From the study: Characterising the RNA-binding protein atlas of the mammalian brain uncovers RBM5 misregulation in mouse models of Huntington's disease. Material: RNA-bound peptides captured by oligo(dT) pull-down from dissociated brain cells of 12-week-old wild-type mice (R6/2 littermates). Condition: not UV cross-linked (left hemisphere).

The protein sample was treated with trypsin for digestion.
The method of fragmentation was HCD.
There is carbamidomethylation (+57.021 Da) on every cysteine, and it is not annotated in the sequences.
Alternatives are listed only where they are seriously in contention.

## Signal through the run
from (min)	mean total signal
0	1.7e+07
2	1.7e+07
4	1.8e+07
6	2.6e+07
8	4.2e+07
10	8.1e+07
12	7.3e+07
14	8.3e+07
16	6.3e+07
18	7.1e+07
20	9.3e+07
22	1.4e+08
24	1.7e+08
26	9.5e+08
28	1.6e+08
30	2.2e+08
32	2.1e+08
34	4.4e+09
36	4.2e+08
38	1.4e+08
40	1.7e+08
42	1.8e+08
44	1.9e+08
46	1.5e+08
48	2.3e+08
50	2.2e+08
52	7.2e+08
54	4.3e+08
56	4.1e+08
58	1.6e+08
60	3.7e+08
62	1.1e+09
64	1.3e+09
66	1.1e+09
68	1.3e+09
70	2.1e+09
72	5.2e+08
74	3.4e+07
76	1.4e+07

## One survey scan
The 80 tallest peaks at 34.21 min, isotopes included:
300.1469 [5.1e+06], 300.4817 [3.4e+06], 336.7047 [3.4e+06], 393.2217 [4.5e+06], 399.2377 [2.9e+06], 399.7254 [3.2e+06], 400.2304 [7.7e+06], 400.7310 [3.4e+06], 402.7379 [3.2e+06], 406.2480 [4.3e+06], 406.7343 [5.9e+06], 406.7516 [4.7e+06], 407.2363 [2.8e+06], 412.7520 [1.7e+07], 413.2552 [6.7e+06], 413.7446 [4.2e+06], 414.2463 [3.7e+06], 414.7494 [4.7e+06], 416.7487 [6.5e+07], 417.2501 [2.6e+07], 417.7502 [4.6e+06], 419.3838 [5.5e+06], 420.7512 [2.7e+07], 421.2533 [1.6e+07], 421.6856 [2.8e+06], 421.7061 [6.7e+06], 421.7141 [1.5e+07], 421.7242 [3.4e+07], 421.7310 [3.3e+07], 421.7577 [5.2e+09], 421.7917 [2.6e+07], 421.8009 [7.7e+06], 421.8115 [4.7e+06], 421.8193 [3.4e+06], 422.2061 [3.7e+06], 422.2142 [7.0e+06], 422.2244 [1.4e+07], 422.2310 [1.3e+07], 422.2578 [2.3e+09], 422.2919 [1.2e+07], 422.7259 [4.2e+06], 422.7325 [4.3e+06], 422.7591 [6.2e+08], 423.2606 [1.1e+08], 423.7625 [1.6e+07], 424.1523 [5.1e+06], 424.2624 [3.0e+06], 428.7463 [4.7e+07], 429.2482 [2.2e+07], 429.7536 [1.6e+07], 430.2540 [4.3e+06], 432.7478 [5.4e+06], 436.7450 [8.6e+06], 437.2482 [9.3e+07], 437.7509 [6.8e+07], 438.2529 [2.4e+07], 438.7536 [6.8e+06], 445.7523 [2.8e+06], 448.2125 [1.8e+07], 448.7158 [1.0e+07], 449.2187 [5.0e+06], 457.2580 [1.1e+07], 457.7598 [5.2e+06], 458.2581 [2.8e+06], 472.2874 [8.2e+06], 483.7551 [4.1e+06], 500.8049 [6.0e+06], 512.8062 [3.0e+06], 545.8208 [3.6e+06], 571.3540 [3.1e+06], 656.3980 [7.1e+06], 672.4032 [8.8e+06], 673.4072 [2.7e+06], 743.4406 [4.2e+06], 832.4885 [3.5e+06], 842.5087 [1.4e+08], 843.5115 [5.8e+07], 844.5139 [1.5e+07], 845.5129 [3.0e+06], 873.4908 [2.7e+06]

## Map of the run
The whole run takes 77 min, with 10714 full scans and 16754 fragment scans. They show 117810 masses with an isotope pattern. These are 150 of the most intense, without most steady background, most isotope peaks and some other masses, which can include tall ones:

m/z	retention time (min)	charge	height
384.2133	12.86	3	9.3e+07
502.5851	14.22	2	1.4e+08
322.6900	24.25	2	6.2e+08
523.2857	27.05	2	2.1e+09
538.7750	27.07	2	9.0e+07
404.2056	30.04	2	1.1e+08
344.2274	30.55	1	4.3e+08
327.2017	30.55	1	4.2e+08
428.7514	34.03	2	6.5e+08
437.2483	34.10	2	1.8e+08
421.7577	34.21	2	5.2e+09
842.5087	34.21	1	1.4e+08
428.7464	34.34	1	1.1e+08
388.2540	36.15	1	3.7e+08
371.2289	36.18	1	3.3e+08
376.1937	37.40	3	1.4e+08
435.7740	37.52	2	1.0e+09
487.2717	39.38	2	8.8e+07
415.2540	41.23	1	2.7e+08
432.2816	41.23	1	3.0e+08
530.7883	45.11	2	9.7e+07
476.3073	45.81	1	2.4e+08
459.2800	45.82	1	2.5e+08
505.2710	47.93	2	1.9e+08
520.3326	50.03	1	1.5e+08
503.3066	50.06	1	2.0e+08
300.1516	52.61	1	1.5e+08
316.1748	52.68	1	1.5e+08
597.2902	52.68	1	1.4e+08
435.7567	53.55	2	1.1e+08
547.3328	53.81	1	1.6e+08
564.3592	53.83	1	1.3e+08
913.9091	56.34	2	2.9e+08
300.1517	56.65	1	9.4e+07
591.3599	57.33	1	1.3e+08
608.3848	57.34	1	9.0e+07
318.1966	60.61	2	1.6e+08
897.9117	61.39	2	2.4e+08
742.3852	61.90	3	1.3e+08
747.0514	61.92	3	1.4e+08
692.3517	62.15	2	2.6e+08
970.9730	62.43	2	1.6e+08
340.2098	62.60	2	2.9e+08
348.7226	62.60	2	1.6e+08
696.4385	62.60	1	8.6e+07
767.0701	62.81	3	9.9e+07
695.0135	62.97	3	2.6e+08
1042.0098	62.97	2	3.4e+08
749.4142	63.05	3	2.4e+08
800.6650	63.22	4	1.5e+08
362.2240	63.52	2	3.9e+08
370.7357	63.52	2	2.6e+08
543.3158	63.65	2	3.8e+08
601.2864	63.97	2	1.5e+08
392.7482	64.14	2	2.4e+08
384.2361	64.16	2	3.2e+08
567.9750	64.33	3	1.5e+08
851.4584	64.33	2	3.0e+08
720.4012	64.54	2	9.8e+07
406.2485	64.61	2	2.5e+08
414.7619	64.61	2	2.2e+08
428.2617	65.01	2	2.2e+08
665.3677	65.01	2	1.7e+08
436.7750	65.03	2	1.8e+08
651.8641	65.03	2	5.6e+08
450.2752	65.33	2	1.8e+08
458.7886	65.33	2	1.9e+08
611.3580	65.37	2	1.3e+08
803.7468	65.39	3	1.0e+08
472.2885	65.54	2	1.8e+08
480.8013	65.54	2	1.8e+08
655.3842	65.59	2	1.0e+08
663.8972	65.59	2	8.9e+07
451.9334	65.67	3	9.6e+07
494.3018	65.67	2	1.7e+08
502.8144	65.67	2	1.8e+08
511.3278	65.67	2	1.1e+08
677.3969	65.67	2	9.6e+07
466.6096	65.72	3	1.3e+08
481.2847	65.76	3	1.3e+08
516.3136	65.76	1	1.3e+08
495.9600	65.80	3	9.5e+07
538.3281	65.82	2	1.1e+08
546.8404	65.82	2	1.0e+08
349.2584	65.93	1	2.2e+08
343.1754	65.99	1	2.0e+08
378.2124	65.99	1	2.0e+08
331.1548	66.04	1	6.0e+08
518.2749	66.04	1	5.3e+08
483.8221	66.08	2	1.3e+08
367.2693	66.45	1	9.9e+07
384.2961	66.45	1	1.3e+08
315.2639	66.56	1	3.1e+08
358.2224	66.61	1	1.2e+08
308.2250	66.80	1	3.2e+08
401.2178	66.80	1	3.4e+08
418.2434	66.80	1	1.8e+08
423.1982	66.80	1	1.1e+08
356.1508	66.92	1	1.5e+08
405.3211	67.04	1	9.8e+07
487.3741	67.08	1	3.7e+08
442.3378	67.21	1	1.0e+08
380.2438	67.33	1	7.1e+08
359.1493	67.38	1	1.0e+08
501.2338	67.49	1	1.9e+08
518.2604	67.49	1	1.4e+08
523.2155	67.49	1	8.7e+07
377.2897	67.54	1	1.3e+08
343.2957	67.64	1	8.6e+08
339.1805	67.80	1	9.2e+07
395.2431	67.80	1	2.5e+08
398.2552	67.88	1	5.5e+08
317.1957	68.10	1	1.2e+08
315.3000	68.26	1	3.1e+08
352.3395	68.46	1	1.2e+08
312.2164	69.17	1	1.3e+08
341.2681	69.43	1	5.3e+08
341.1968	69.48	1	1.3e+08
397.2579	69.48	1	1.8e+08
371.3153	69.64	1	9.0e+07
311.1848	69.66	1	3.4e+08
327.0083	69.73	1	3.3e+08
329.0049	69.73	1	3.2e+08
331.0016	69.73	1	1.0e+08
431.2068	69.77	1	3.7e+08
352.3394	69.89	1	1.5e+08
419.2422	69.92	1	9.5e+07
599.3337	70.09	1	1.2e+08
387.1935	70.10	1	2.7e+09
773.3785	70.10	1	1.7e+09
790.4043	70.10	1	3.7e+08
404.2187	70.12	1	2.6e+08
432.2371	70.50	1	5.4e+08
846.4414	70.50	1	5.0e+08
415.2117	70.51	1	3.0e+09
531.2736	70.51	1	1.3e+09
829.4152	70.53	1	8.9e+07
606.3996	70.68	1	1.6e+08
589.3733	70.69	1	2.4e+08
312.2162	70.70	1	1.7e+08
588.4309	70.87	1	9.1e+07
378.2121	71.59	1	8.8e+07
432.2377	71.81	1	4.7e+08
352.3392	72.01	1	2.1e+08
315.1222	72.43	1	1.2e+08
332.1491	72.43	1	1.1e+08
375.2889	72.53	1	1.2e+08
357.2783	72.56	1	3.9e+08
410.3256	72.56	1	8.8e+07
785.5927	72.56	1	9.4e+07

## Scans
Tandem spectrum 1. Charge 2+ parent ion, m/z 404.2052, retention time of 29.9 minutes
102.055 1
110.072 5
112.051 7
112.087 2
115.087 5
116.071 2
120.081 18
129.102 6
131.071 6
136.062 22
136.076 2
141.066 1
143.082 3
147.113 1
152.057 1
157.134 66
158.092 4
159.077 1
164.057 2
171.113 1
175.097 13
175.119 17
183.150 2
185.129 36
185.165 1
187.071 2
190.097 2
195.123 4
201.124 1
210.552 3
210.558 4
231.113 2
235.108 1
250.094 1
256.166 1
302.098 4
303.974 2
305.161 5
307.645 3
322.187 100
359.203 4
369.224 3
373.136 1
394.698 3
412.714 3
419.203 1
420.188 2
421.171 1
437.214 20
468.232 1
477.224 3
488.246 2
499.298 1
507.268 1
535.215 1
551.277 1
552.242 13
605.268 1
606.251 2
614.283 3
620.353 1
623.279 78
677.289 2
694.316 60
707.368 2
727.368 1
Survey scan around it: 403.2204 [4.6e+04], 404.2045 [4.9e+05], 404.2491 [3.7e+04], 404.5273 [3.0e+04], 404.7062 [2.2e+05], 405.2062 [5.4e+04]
Ranking: {"LAADDFR": 0.99}
Identified fragments: 112.087 -> imm R-17; 115.087 -> internal AA-28; 120.081 -> imm F; 143.082 -> internal AA; 157.134 -> a2; 158.092 -> y1-17; 159.077 -> internal AD-28; 175.119 -> y1; 185.129 -> b2; 187.071 -> internal AD; 256.166 -> b3; 302.098 -> internal ADD; 305.161 -> y2-17; 322.187 -> y2; 373.136 -> internal AADD; 419.203 -> y3-18; 420.188 -> y3-17; 437.214 -> y3; 535.215 -> y4-17; 552.242 -> y4; 605.268 -> y5-18; 606.251 -> y5-17; 623.279 -> y5; 677.289 -> y6-17; 694.316 -> y6

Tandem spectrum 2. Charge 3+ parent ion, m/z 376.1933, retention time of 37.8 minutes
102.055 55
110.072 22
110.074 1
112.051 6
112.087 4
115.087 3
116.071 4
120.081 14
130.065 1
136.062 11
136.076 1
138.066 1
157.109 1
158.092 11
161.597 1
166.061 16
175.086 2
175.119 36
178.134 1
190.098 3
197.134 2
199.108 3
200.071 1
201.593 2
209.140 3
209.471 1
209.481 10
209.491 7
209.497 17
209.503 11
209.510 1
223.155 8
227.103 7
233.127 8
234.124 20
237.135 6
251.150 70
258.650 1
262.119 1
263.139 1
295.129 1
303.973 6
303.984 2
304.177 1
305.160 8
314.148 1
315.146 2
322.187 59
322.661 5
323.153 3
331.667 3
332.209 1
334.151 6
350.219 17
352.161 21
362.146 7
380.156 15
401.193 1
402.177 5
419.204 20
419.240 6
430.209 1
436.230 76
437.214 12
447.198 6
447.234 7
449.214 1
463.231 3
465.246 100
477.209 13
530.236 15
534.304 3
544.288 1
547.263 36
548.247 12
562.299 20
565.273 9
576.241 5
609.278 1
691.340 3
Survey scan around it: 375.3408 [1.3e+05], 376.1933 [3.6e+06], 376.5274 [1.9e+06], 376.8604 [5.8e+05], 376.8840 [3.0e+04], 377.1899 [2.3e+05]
Ranking: {"LHVDPENFR": 0.99}
Identified fragments: 102.055 -> imm E; 110.072 -> imm H; 112.087 -> imm R-17; 120.081 -> imm F; 157.109 -> y1-18; 158.092 -> y1-17; 161.597 -> y2^2; 175.119 -> y1; 199.108 -> internal PE-28; 209.140 -> internal HV-28; 223.155 -> a2; 227.103 -> internal PE; 233.127 -> b4^2; 234.124 -> internal NF-28; 237.135 -> internal HV; 251.150 -> b2; 262.119 -> internal NF; 304.177 -> y2-18; 305.160 -> y2-17; 322.187 -> y2; 322.661 -> y5-18^2; 323.153 -> y5-17^2; 331.667 -> y5^2; 332.209 -> b3-18; 350.219 -> b3; 352.161 -> internal HVD; 419.204 -> y3-17; 436.230 -> y3; 447.234 -> b4-18; 449.214 -> internal HVDP; 465.246 -> b4; 534.304 -> a5; 544.288 -> b5-18; 547.263 -> y4-18; 548.247 -> y4-17; 562.299 -> b5; 565.273 -> y4; 691.340 -> b6

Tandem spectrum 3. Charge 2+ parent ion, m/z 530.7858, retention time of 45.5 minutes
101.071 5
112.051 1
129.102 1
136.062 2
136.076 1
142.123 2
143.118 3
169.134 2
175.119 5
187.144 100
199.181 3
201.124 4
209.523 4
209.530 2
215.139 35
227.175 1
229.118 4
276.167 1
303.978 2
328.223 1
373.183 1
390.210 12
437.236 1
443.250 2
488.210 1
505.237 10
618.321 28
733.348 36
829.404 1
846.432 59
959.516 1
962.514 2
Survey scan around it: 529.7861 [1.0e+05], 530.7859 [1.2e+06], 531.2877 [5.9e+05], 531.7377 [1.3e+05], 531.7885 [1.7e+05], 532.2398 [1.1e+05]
Ranking: {"TLLDIDNTR": 0.99}
Identified fragments: 175.119 -> y1; 187.144 -> a2; 199.181 -> internal LL-28; 201.124 -> internal LD-28; 215.139 -> b2; 227.175 -> internal LL; 229.118 -> internal LD; 276.167 -> y2; 328.223 -> b3; 373.183 -> y3-17; 390.210 -> y3; 443.250 -> b4; 488.210 -> y4-17; 505.237 -> y4; 618.321 -> y5; 733.348 -> y6; 829.404 -> y7-17; 846.432 -> y7; 959.516 -> y8

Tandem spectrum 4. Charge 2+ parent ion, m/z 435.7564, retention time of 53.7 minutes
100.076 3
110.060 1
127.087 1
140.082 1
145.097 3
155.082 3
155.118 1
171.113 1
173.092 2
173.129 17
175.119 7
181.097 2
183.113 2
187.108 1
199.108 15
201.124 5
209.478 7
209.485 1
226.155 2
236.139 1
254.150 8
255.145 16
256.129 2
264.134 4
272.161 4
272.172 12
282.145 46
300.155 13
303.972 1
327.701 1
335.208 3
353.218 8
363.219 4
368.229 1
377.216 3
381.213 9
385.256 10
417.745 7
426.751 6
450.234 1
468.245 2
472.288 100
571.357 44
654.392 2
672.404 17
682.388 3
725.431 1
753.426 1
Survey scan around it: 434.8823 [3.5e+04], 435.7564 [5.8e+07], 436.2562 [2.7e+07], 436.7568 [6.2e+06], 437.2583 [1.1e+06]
Ranking: {"[Formyl]-VATVSLPR": 0.85}
Identified fragments: 100.076 -> a1; 145.097 -> internal AT-28; 155.082 -> internal AT-18; 171.113 -> a2; 173.092 -> internal AT; 173.129 -> internal TV-28; 175.119 -> y1; 181.097 -> b2-18; 183.113 -> internal TV-18; 187.108 -> internal VS; 199.108 -> b2; 201.124 -> internal TV; 255.145 -> y2-17; 272.161 -> a3; 272.172 -> y2; 282.145 -> b3-18; 300.155 -> b3; 327.701 -> y6-18^2; 363.219 -> y7-18^2; 368.229 -> y3-17; 381.213 -> b4-18; 385.256 -> y3; 426.751 -> precursor-18^2; 468.245 -> b5-18; 472.288 -> y4; 571.357 -> y5; 654.392 -> y6-18; 672.404 -> y6; 725.431 -> y7-18

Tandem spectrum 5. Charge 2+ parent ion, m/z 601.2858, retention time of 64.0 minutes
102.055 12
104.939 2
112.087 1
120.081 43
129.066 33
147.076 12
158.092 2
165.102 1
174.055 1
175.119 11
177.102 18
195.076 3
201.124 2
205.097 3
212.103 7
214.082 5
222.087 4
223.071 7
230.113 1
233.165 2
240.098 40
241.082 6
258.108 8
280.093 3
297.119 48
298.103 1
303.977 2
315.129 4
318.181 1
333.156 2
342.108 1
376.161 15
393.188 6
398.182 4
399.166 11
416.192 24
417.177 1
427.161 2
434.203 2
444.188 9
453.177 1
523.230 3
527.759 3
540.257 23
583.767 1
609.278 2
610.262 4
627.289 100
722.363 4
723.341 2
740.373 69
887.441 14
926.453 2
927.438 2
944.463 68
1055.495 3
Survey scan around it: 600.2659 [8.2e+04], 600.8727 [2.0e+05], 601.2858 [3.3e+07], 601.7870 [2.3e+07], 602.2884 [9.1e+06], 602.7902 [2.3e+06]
Ranking: {"EQGFLSFW[Dioxidation]R": 0.90}
Identified fragments: 102.055 -> a1; 112.087 -> imm R-17; 120.081 -> imm F; 158.092 -> y1-17; 175.119 -> y1; 177.102 -> internal GF-28; 201.124 -> internal LS; 205.097 -> internal GF; 230.113 -> a2; 240.098 -> b2-18; 241.082 -> b2-17; 258.108 -> b2; 297.119 -> b3-18; 298.103 -> b3-17; 315.129 -> b3; 318.181 -> internal GFL; 333.156 -> internal QGF; 376.161 -> y2-17; 393.188 -> y2; 444.188 -> b4-18; 453.177 -> internal SFW[Dioxidation]; 523.230 -> y3-17; 527.759 -> y8-18^2; 540.257 -> y3; 609.278 -> y4-18; 610.262 -> y4-17; 627.289 -> y4; 722.363 -> y5-18; 723.341 -> y5-17; 740.373 -> y5; 887.441 -> y6; 926.453 -> y7-18; 927.438 -> y7-17; 944.463 -> y7; 1055.495 -> y8-17

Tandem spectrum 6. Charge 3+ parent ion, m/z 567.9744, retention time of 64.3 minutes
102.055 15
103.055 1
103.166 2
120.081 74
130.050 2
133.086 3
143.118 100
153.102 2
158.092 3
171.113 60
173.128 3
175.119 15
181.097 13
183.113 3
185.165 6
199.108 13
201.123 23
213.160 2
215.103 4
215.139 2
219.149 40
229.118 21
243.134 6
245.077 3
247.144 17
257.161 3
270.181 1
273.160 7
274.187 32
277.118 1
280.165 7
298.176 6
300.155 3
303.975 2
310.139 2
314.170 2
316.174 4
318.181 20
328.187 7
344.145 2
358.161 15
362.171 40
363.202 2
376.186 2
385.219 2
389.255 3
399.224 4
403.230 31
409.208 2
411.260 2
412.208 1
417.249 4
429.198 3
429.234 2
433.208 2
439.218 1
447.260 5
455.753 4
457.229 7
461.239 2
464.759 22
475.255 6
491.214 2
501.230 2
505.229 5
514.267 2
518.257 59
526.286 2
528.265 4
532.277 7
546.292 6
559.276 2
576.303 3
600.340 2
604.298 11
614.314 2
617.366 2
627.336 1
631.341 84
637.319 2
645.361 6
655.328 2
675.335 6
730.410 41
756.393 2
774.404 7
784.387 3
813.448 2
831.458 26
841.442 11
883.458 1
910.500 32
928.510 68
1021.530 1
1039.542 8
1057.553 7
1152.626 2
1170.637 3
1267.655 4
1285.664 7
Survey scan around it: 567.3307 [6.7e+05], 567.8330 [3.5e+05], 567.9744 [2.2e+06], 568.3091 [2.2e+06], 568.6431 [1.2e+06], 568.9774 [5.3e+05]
Ranking: {"AVFVDLEPTVIDEVR": 0.99}
Identified fragments: 102.055 -> imm E; 120.081 -> imm F; 143.118 -> a2; 153.102 -> b2-18; 158.092 -> y1-17; 171.113 -> b2; 173.128 -> internal TV-28; 175.119 -> y1; 181.097 -> internal PT-18; 183.113 -> internal TV-18; 185.165 -> internal VI-28; 199.108 -> internal PT; 201.123 -> internal TV; 213.160 -> internal VI; 215.103 -> internal VD; 215.139 -> internal LE-28; 219.149 -> internal VF-28; 229.118 -> internal DL; 243.134 -> internal LE; 245.077 -> internal DE; 247.144 -> internal VF; 257.161 -> y2-17; 274.187 -> y2; 280.165 -> internal PTV-18; 298.176 -> internal PTV; 316.174 -> y5^2; 318.181 -> b3; 328.187 -> internal VDL; 344.145 -> internal DEV; 358.161 -> internal DLE; 362.171 -> internal FVD; 385.219 -> y3-18; 389.255 -> a4; 403.230 -> y3; 411.260 -> internal PTVI; 417.249 -> b4; 429.234 -> internal TVID; 455.753 -> y8-18^2; 457.229 -> internal VDLE; 461.239 -> internal VFVD; 464.759 -> y8^2; 475.255 -> internal FVDL; 501.230 -> y4-17; 514.267 -> b5-18; 518.257 -> y4; 526.286 -> internal PTVID; 532.277 -> b5; 614.314 -> y5-17; 617.366 -> a6; 631.341 -> y5; 645.361 -> b6; 655.328 -> internal PTVIDE; 730.410 -> y6; 756.393 -> b7-18; 774.404 -> b7; 813.448 -> y7-18; 831.458 -> y7; 910.500 -> y8-18; 928.510 -> y8; 1039.542 -> y9-18; 1057.553 -> y9; 1152.626 -> y10-18; 1170.637 -> y10; 1267.655 -> y11-18; 1285.664 -> y11

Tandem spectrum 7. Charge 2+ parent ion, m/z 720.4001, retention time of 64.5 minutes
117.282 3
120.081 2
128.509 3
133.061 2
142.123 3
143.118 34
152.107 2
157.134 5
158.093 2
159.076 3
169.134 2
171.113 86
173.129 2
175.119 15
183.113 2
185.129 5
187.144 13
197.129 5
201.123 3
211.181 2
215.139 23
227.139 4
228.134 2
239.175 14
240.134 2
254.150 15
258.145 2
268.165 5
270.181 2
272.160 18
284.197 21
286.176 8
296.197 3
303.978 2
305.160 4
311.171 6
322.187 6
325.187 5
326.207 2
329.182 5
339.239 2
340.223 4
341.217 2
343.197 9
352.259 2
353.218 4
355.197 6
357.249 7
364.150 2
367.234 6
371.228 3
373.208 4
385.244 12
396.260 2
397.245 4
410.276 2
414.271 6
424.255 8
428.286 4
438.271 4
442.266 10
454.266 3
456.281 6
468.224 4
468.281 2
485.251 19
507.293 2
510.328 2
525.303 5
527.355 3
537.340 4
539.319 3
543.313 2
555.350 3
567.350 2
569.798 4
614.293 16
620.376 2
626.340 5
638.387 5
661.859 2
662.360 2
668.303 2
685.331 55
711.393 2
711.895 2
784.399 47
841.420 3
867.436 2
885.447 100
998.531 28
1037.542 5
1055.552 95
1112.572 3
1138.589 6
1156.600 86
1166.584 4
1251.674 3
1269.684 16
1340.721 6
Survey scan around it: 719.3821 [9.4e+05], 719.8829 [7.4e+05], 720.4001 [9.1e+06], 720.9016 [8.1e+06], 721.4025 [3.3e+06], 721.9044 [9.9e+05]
Ranking: {"VALTGLTVAEYFR": 0.99}
Identified fragments: 120.081 -> imm F; 143.118 -> a2; 157.134 -> internal AL-28; 158.093 -> y1-17; 159.076 -> internal TG; 171.113 -> b2; 173.129 -> internal TV-28; 175.119 -> y1; 183.113 -> internal TV-18; 185.129 -> internal AL; 187.144 -> internal LT-28; 197.129 -> internal LT-18; 201.123 -> internal TV; 215.139 -> internal LT; 254.150 -> internal LTG-18; 268.165 -> internal ALT-18; 272.160 -> internal LTG; 284.197 -> b3; 286.176 -> internal ALT; 305.160 -> y2-17; 322.187 -> y2; 343.197 -> internal ALTG; 357.249 -> a4; 364.150 -> internal AEY; 367.234 -> b4-18; 371.228 -> internal GLTV; 373.208 -> internal TGLT; 385.244 -> b4; 414.271 -> a5; 424.255 -> b5-18; 442.266 -> b5; 468.224 -> y3-17; 485.251 -> y3; 527.355 -> a6; 537.340 -> b6-18; 555.350 -> b6; 569.798 -> y10-18^2; 614.293 -> y4; 626.340 -> y11-18^2; 638.387 -> b7-18; 661.859 -> y12-18^2; 662.360 -> y12-18^2 M+1; 668.303 -> y5-17; 685.331 -> y5; 711.393 -> precursor-18^2; 711.895 -> precursor-18^2 M+1; 784.399 -> y6; 867.436 -> y7-18; 885.447 -> y7; 998.531 -> y8; 1037.542 -> y9-18; 1055.552 -> y9; 1138.589 -> y10-18; 1156.600 -> y10; 1251.674 -> y11-18; 1269.684 -> y11; 1340.721 -> y12

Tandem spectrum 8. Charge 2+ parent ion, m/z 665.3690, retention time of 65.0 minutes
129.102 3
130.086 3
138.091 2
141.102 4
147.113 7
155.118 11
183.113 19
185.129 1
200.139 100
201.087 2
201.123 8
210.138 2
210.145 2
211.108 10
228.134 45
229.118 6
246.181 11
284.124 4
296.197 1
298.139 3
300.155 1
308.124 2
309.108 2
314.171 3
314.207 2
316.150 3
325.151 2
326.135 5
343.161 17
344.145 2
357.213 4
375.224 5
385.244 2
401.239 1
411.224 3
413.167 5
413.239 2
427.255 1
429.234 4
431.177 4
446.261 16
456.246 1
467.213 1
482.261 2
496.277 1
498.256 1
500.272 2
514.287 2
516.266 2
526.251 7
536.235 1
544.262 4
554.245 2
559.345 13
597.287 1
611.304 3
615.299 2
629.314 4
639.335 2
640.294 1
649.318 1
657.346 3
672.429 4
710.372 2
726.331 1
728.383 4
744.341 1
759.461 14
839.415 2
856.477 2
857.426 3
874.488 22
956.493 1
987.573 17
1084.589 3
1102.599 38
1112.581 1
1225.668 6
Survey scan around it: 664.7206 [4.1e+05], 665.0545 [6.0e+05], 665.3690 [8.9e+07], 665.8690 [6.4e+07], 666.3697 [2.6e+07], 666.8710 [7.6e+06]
Ranking: {"NLDLDSIIAEVK": 0.99}
Identified fragments: 129.102 -> y1-18; 130.086 -> y1-17; 147.113 -> y1; 183.113 -> internal SI-18; 185.129 -> internal IA; 200.139 -> a2; 201.087 -> internal AE; 201.123 -> internal SI; 211.108 -> b2-17; 228.134 -> b2; 229.118 -> internal LD; 246.181 -> y2; 296.197 -> internal SII-18; 298.139 -> internal LDS-18; 300.155 -> internal AEV; 314.171 -> internal IAE; 314.207 -> internal SII; 316.150 -> internal LDS; 325.151 -> b3-18; 326.135 -> b3-17; 343.161 -> b3; 344.145 -> internal DLD; 357.213 -> y3-18; 375.224 -> y3; 385.244 -> internal SIIA; 413.239 -> internal IAEV; 427.255 -> internal IIAE; 429.234 -> y4-17; 431.177 -> internal DLDS; 446.261 -> y4; 456.246 -> b4; 554.245 -> b5-17; 559.345 -> y5; 640.294 -> b6-18; 672.429 -> y6; 759.461 -> y7; 856.477 -> y8-18; 874.488 -> y8; 987.573 -> y9; 1084.589 -> y10-18; 1102.599 -> y10

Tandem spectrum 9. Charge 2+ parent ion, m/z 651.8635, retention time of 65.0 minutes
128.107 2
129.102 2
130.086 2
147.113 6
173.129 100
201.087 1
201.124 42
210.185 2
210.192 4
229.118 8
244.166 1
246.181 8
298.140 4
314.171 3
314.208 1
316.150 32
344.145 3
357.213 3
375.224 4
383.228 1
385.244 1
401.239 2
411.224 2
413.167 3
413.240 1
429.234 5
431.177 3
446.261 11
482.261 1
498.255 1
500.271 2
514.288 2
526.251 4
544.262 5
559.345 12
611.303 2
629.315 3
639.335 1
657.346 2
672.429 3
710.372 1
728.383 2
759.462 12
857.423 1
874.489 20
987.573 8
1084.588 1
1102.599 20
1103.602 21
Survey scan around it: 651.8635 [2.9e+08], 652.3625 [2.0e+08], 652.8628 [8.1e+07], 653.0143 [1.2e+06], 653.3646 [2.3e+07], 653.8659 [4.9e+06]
Ranking: {"SLDLDSIIAEVK": 0.99}
Identified fragments: 129.102 -> y1-18; 130.086 -> y1-17; 147.113 -> y1; 173.129 -> a2; 201.087 -> internal AE; 201.124 -> b2; 229.118 -> internal LD; 246.181 -> y2; 298.140 -> b3-18; 314.171 -> internal IAE; 314.208 -> internal SII; 316.150 -> b3; 344.145 -> internal DLD; 357.213 -> y3-18; 375.224 -> y3; 385.244 -> internal SIIA; 401.239 -> a4; 411.224 -> b4-18; 413.240 -> internal IAEV; 429.234 -> b4; 431.177 -> internal DLDS; 446.261 -> y4; 526.251 -> b5-18; 544.262 -> b5; 559.345 -> y5; 672.429 -> y6; 759.462 -> y7; 874.489 -> y8; 987.573 -> y9; 1084.588 -> y10-18; 1102.599 -> y10; 1103.602 -> y10 M+1

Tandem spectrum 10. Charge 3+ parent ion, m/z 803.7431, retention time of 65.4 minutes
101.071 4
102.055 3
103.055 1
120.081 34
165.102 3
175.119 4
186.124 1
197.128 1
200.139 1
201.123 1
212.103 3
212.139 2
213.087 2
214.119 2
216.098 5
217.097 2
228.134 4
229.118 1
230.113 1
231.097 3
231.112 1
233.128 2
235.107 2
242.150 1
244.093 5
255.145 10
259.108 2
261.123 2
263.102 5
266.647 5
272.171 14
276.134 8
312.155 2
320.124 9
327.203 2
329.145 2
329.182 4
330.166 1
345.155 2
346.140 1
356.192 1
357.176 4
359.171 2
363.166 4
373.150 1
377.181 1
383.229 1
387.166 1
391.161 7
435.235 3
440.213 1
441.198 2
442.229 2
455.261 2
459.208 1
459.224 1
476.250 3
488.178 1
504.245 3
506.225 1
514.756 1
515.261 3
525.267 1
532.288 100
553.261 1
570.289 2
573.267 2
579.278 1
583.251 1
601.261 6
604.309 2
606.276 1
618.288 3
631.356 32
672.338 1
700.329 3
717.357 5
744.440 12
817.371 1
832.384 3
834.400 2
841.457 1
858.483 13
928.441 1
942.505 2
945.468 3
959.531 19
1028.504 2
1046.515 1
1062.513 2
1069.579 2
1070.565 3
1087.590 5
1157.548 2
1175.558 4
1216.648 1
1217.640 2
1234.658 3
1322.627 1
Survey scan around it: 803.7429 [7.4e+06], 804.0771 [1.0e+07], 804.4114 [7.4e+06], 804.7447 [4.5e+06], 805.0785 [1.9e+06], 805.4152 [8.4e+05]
Ranking: {"FDGALNVDLTEFQTNLVPYPR": 0.99}
Identified fragments: 101.071 -> imm Q; 102.055 -> imm E; 120.081 -> imm F; 175.119 -> y1; 186.124 -> internal NV-28; 197.128 -> internal VP; 200.139 -> internal LN-28; 201.123 -> internal DL-28; 212.103 -> internal QT-18; 213.087 -> internal TE-18; 214.119 -> internal NV; 216.098 -> internal TN; 228.134 -> internal LN; 229.118 -> internal DL; 230.113 -> internal QT; 231.097 -> internal TE; 233.128 -> internal PY-28; 235.107 -> a2; 242.150 -> internal GAL; 244.093 -> internal DGA; 255.145 -> y2-17; 261.123 -> internal PY; 263.102 -> b2; 266.647 -> y4^2; 272.171 -> y2; 276.134 -> internal FQ; 312.155 -> internal DLT-18; 320.124 -> b3; 327.203 -> internal LNV; 329.145 -> internal NVD; 329.182 -> internal TNL; 330.166 -> internal DLT; 356.192 -> internal GALN; 357.176 -> internal DGAL; 359.171 -> internal FQT-18; 363.166 -> a4; 373.150 -> b4-18; 377.181 -> internal FQT; 391.161 -> b4; 435.235 -> y3; 442.229 -> internal LNVD; 459.208 -> internal DLTE; 476.250 -> a5; 504.245 -> b5; 506.225 -> internal TEFQ; 515.261 -> y4-17; 532.288 -> y4; 601.261 -> b6-17; 618.288 -> b6; 631.356 -> y5; 700.329 -> b7-17; 717.357 -> b7; 744.440 -> y6; 832.384 -> b8; 841.457 -> y7-17; 858.483 -> y7; 928.441 -> b9-17; 942.505 -> y8-17; 945.468 -> b9; 959.531 -> y8; 1028.504 -> b10-18; 1046.515 -> b10; 1069.579 -> y9-18; 1070.565 -> y9-17; 1087.590 -> y9; 1157.548 -> b11-18; 1175.558 -> b11; 1216.648 -> y10-18; 1217.640 -> y10-17; 1234.658 -> y10; 1322.627 -> b12

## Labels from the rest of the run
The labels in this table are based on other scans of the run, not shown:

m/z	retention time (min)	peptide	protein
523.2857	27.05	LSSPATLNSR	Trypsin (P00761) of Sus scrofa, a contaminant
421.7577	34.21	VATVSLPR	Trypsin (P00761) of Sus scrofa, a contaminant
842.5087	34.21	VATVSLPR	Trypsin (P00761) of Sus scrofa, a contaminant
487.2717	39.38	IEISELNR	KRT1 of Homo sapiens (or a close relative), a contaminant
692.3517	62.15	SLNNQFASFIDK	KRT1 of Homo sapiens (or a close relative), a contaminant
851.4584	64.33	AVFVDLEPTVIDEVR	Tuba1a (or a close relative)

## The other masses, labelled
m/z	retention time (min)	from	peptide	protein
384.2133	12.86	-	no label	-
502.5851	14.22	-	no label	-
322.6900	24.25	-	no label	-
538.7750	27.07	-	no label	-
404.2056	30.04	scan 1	LAADDFR	KRT10 of Homo sapiens (or a close relative), a contaminant
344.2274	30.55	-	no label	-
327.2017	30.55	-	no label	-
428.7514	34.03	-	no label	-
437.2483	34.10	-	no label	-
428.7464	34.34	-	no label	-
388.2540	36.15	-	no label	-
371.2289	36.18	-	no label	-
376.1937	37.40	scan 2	LHVDPENFR	Hbb-b1 (or a close relative)
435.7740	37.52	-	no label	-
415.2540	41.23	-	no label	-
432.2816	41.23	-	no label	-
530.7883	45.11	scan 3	TLLDIDNTR	KRT9 of Homo sapiens (or a close relative), a contaminant
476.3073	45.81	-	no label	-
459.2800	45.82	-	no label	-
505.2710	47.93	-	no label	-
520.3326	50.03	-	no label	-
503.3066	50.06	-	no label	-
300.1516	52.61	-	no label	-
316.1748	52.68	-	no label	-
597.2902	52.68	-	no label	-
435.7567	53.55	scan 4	[Formyl]-VATVSLPR	Trypsin (P00761) of Sus scrofa, a contaminant
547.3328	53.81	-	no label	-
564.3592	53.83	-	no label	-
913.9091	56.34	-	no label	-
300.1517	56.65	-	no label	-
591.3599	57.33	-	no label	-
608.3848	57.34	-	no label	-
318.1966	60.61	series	probably a PEG-type polymer or detergent, in a series with steps of C2H4O	-
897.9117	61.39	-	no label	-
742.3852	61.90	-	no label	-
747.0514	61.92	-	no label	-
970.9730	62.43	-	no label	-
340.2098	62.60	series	probably a PEG-type polymer or detergent, in a series with steps of C2H4O	-
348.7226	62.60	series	probably a PEG-type polymer or detergent, in a series with steps of C2H4O	-
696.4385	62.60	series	probably a PEG-type polymer or detergent, in a series with steps of C2H4O	-
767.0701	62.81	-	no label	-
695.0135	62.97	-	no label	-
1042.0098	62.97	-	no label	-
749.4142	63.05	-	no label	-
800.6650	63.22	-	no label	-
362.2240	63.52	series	probably a PEG-type polymer or detergent, in a series with steps of C2H4O	-
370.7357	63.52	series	probably a PEG-type polymer or detergent, in a series with steps of C2H4O	-
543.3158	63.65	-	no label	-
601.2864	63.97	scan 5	EQGFLSFW[Dioxidation]R	Slc25a4
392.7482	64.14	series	probably a PEG-type polymer or detergent, in a series with steps of C2H4O	-
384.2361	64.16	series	probably a PEG-type polymer or detergent, in a series with steps of C2H4O	-
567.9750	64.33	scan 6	AVFVDLEPTVIDEVR	Tuba1a (or a close relative)
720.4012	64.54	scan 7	VALTGLTVAEYFR	Atp5f1b
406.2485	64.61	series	probably a PEG-type polymer or detergent, in a series with steps of C2H4O	-
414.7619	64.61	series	probably a PEG-type polymer or detergent, in a series with steps of C2H4O	-
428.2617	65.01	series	probably a PEG-type polymer or detergent, in a series with steps of C2H4O	-
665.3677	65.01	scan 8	NLDLDSIIAEVK	KRT2 of Homo sapiens (or a close relative), a contaminant
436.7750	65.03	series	probably a PEG-type polymer or detergent, in a series with steps of C2H4O	-
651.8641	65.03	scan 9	SLDLDSIIAEVK	KRT1 of Homo sapiens (or a close relative), a contaminant
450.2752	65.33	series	probably a PEG-type polymer or detergent, in a series with steps of C2H4O	-
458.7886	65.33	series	probably a PEG-type polymer or detergent, in a series with steps of C2H4O	-
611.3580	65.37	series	probably a PEG-type polymer or detergent, in a series with steps of C2H4O	-
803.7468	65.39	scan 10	FDGALNVDLTEFQTNLVPYPR	Tuba4a (or a close relative)
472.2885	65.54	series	probably a PEG-type polymer or detergent, in a series with steps of C2H4O	-
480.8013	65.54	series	probably a PEG-type polymer or detergent, in a series with steps of C2H4O	-
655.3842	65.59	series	probably a PEG-type polymer or detergent, in a series with steps of C2H4O	-
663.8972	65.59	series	probably a PEG-type polymer or detergent, in a series with steps of C2H4O	-
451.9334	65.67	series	probably a PEG-type polymer or detergent, in a series with steps of C2H4O	-
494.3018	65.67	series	probably a PEG-type polymer or detergent, in a series with steps of C2H4O	-
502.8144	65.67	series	probably a PEG-type polymer or detergent, in a series with steps of C2H4O	-
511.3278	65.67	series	probably a PEG-type polymer or detergent, in a series with steps of C2H4O	-
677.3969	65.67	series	probably a PEG-type polymer or detergent, in a series with steps of C2H4O	-
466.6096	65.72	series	probably a PEG-type polymer or detergent, in a series with steps of C2H4O	-
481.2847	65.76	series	probably a PEG-type polymer or detergent, in a series with steps of C2H4O	-
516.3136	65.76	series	probably a PEG-type polymer or detergent, in a series with steps of C2H4O	-
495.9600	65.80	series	probably a PEG-type polymer or detergent, in a series with steps of C2H4O	-
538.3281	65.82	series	probably a PEG-type polymer or detergent, in a series with steps of C2H4O	-
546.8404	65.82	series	probably a PEG-type polymer or detergent, in a series with steps of C2H4O	-
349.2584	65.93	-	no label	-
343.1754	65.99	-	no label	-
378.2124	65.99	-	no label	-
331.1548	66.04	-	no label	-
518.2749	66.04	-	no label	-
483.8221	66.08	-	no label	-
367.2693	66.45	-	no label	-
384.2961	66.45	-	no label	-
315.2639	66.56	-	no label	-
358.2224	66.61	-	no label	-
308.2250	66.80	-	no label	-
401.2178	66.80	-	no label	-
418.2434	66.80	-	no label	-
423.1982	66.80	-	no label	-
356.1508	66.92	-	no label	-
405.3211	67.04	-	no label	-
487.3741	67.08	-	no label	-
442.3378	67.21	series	probably a PEG-type polymer or detergent, in a series with steps of C2H4O	-
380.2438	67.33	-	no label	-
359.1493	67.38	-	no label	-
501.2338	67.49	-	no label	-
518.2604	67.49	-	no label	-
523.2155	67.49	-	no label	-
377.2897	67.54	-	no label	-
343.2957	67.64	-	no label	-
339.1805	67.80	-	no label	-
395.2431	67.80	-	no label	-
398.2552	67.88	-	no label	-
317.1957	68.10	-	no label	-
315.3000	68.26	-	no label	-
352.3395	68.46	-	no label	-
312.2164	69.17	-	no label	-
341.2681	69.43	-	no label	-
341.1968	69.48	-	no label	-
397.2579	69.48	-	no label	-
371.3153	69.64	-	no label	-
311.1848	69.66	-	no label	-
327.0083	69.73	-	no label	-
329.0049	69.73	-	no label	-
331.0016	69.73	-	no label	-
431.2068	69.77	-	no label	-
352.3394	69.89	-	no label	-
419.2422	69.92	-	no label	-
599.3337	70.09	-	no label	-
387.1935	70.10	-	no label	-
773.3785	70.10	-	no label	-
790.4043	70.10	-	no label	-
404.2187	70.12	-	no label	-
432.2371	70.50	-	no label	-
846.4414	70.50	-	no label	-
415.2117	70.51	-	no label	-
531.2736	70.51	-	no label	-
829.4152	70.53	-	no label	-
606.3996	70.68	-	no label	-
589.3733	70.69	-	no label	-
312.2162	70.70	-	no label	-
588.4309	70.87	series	probably a PEG-type polymer or detergent, in a series with steps of C2H4O	-
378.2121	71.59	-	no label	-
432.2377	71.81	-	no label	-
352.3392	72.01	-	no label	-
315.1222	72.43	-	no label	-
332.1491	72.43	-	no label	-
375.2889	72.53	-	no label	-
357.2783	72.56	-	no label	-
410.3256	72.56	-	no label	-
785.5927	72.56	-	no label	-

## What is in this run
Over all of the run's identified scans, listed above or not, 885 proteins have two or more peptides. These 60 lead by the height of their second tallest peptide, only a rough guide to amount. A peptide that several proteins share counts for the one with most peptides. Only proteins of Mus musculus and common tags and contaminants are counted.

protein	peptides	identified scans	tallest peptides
Trypsin (P00761, Sus scrofa), a common contaminant	22	85	5.2e+09 2.1e+09 7.9e+07
Keratin, type II cytoskeletal 1 (KRT1, P04264, Homo sapiens), a common contaminant	59	127	5.6e+08 2.6e+08 9.3e+07
ADP/ATP translocase 1 (Slc25a4, P48962)	19	24	2.5e+08 1.5e+08 4.9e+07
Tubulin alpha-4A chain (Tuba4a, P68368)	25	60	1.9e+08 1.0e+08 7.6e+07
Actin, cytoplasmic 2 (Actg1, P63260) (or a close relative)	28	45	1.2e+08 7.6e+07 4.3e+07
Keratin, type II cytoskeletal 2 epidermal (KRT2, P35908, Homo sapiens), a common contaminant	48	76	1.7e+08 7.4e+07 1.9e+07
Hemoglobin subunit beta-1 (Hbb-b1, P02088)	12	33	1.4e+08 7.2e+07 3.1e+07
Tubulin beta-2A chain (Tubb2a, Q7TMM9)	26	61	7.0e+07 7.0e+07 3.8e+07
Keratin, type I cytoskeletal 10 (KRT10, P13645, Homo sapiens), a common contaminant	37	79	1.1e+08 6.8e+07 5.2e+07
Histone H2B type 1-C/E/G (H2bc4, Q6ZWY9) (or a close relative)	7	15	3.3e+08 5.9e+07 5.6e+06
Albumin (ALB, P02769, Bos taurus), a common contaminant	42	124	5.9e+07 5.4e+07 4.1e+07
Tubulin alpha-1A chain (Tuba1a, P68369) (or a close relative)	4	7	3.0e+08 5.3e+07 5.6e+06
ATP synthase F(1) complex catalytic subunit beta, mitochondrial (Atp5f1b, P56480)	25	55	9.8e+07 4.7e+07 3.8e+07
2',3'-cyclic-nucleotide 3'-phosphodiesterase (Cnp, P16330)	22	32	7.3e+07 4.5e+07 1.9e+07
Malate dehydrogenase, mitochondrial (Mdh2, P08249)	18	25	5.6e+07 4.2e+07 1.8e+07
Keratin, type I cytoskeletal 9 (KRT9, P35527, Homo sapiens), a common contaminant	36	65	9.7e+07 4.1e+07 3.9e+07
Clathrin heavy chain 1 (Cltc, Q68FD5)	48	69	7.0e+07 4.0e+07 2.8e+07
14-3-3 protein zeta/delta (Ywhaz, P63101)	12	17	4.6e+07 4.0e+07 2.0e+06
trypsin (Try10, Q792Z1)	4	8	5.6e+07 3.7e+07 2.2e+07
Histone H3.3 (H3-3a, P84244) (or a close relative)	5	11	1.4e+08 3.5e+07 1.1e+07
Peptidyl-prolyl cis-trans isomerase A (Ppia, P17742)	8	13	3.3e+07 3.1e+07 1.3e+07
Alpha-S1-casein (CSN1S1, P02662, Bos taurus), a common contaminant	6	11	2.4e+08 3.1e+07 1.7e+07
Isoform 4 of Myelin basic protein (Mbp, P04370-4)	8	26	2.4e+07 2.3e+07 9.0e+06
Cytochrome c oxidase subunit 2 (Mtco2, P00405)	5	11	3.6e+07 2.1e+07 1.4e+07
Dynamin-1 (Dnm1, P39053)	29	40	2.2e+07 1.8e+07 1.7e+07
Protease 1 (P15636, Achromobacter lyticus), a common contaminant	12	33	1.9e+07 1.7e+07 8.3e+06
Beta-casein (CSN2, P02666, Bos taurus), a common contaminant	5	7	5.9e+07 1.7e+07 1.6e+07
Sodium/potassium-transporting ATPase subunit alpha-3 (Atp1a3, Q6PIC6)	40	58	2.4e+07 1.6e+07 1.3e+07
Glyceraldehyde-3-phosphate dehydrogenase (Gapdh, P16858)	20	39	6.1e+07 1.6e+07 9.5e+06
Creatine kinase B-type (Ckb, Q04447)	16	25	3.7e+07 1.6e+07 1.3e+07
Hemoglobin subunit alpha (Hba, P01942)	7	16	2.2e+07 1.6e+07 1.5e+07
Hexokinase-1 (Hk1, P17710)	27	35	1.6e+07 1.5e+07 1.4e+07
ATP synthase F(1) complex subunit alpha, mitochondrial (Atp5f1a, Q03265)	24	33	1.4e+07 1.4e+07 1.3e+07
Alpha-internexin (Ina, P46660)	23	28	3.2e+07 1.4e+07 5.7e+06
Protein phosphatase 3 catalytic subunit alpha (Ppp3ca, P63328)	8	12	1.9e+07 1.4e+07 6.7e+06
Vesicle-fusing ATPase (Nsf, P46460)	21	32	3.6e+07 1.3e+07 6.0e+06
Syntaxin-binding protein 1 (Stxbp1, O08599)	20	25	1.4e+07 1.3e+07 5.6e+06
Electrogenic aspartate/glutamate antiporter SLC25A12, mitochondrial (Slc25a12, Q8BH59)	16	21	1.7e+07 1.3e+07 8.5e+06
ADP/ATP translocase 2 (Slc25a5, P51881)	6	11	3.5e+07 1.3e+07 5.4e+06
Tubulin beta-5 chain (Tubb5, P99024)	3	5	2.4e+07 1.3e+07 1.2e+06
Alpha-enolase (Eno1, P17182)	13	21	2.9e+07 1.2e+07 3.7e+06
Calcium/calmodulin-dependent protein kinase type II subunit alpha (Camk2a, P11798)	16	25	5.4e+07 1.1e+07 9.6e+06
Tubulin beta-4B chain (Tubb4b, P68372)	6	18	2.5e+07 1.1e+07 1.1e+07
Serine/threonine-protein phosphatase 2A 65 kDa regulatory subunit A alpha isoform (Ppp2r1a, Q76MZ3)	8	8	2.6e+07 1.1e+07 1.7e+06
V-type proton ATPase catalytic subunit A (Atp6v1a, P50516)	21	42	1.1e+07 1.0e+07 8.8e+06
14-3-3 protein epsilon (Ywhae, P62259)	12	23	9.6e+07 1.0e+07 7.7e+06
Cytochrome b-c1 complex subunit 1, mitochondrial (Uqcrc1, Q9CZ13)	16	22	1.1e+07 1.0e+07 3.2e+06
Gamma-enolase (Eno2, P17183)	9	15	1.2e+07 1.0e+07 7.3e+06
Histone H4 (H4c1, P62806)	6	11	4.8e+07 1.0e+07 6.2e+06
Histone H2A type 1-B (H2ac4, C0HKE1) (or a close relative)	3	5	7.7e+07 9.5e+06 4.9e+05
Spectrin alpha chain, non-erythrocytic 1 (Sptan1, P16546)	72	81	9.2e+06 8.6e+06 8.3e+06
Non-selective voltage-gated ion channel VDAC1 (Vdac1, Q60932)	12	15	5.3e+07 8.6e+06 5.6e+06
Solute carrier family 12 member 5 (Slc12a5, Q91V14)	11	17	8.5e+06 8.5e+06 4.7e+06
Isocitrate dehydrogenase [NAD] subunit, mitochondrial (Idh3b, Q91VA7)	5	9	1.3e+07 8.5e+06 1.8e+06
Dihydropyrimidinase-related protein 2 (Dpysl2, O08553)	23	36	8.9e+06 8.4e+06 6.0e+06
ADP-ribosylation factor 1 (Arf1, P84078) (or a close relative)	7	11	6.3e+07 8.1e+06 6.5e+06
Keratin, type II cytoskeletal 5 (KRT5, P13647, Homo sapiens), a common contaminant	25	28	8.7e+06 8.0e+06 5.0e+06
Guanine nucleotide-binding protein G(I)/G(S)/G(T) subunit beta-2 (Gnb2, P62880)	9	13	1.3e+07 8.0e+06 5.4e+06
Spectrin beta chain, non-erythrocytic 1 (Sptbn1, Q62261)	66	89	2.1e+07 7.9e+06 5.2e+06
Aspartate aminotransferase, cytoplasmic (Got1, P05201)	12	16	9.5e+06 7.9e+06 7.5e+06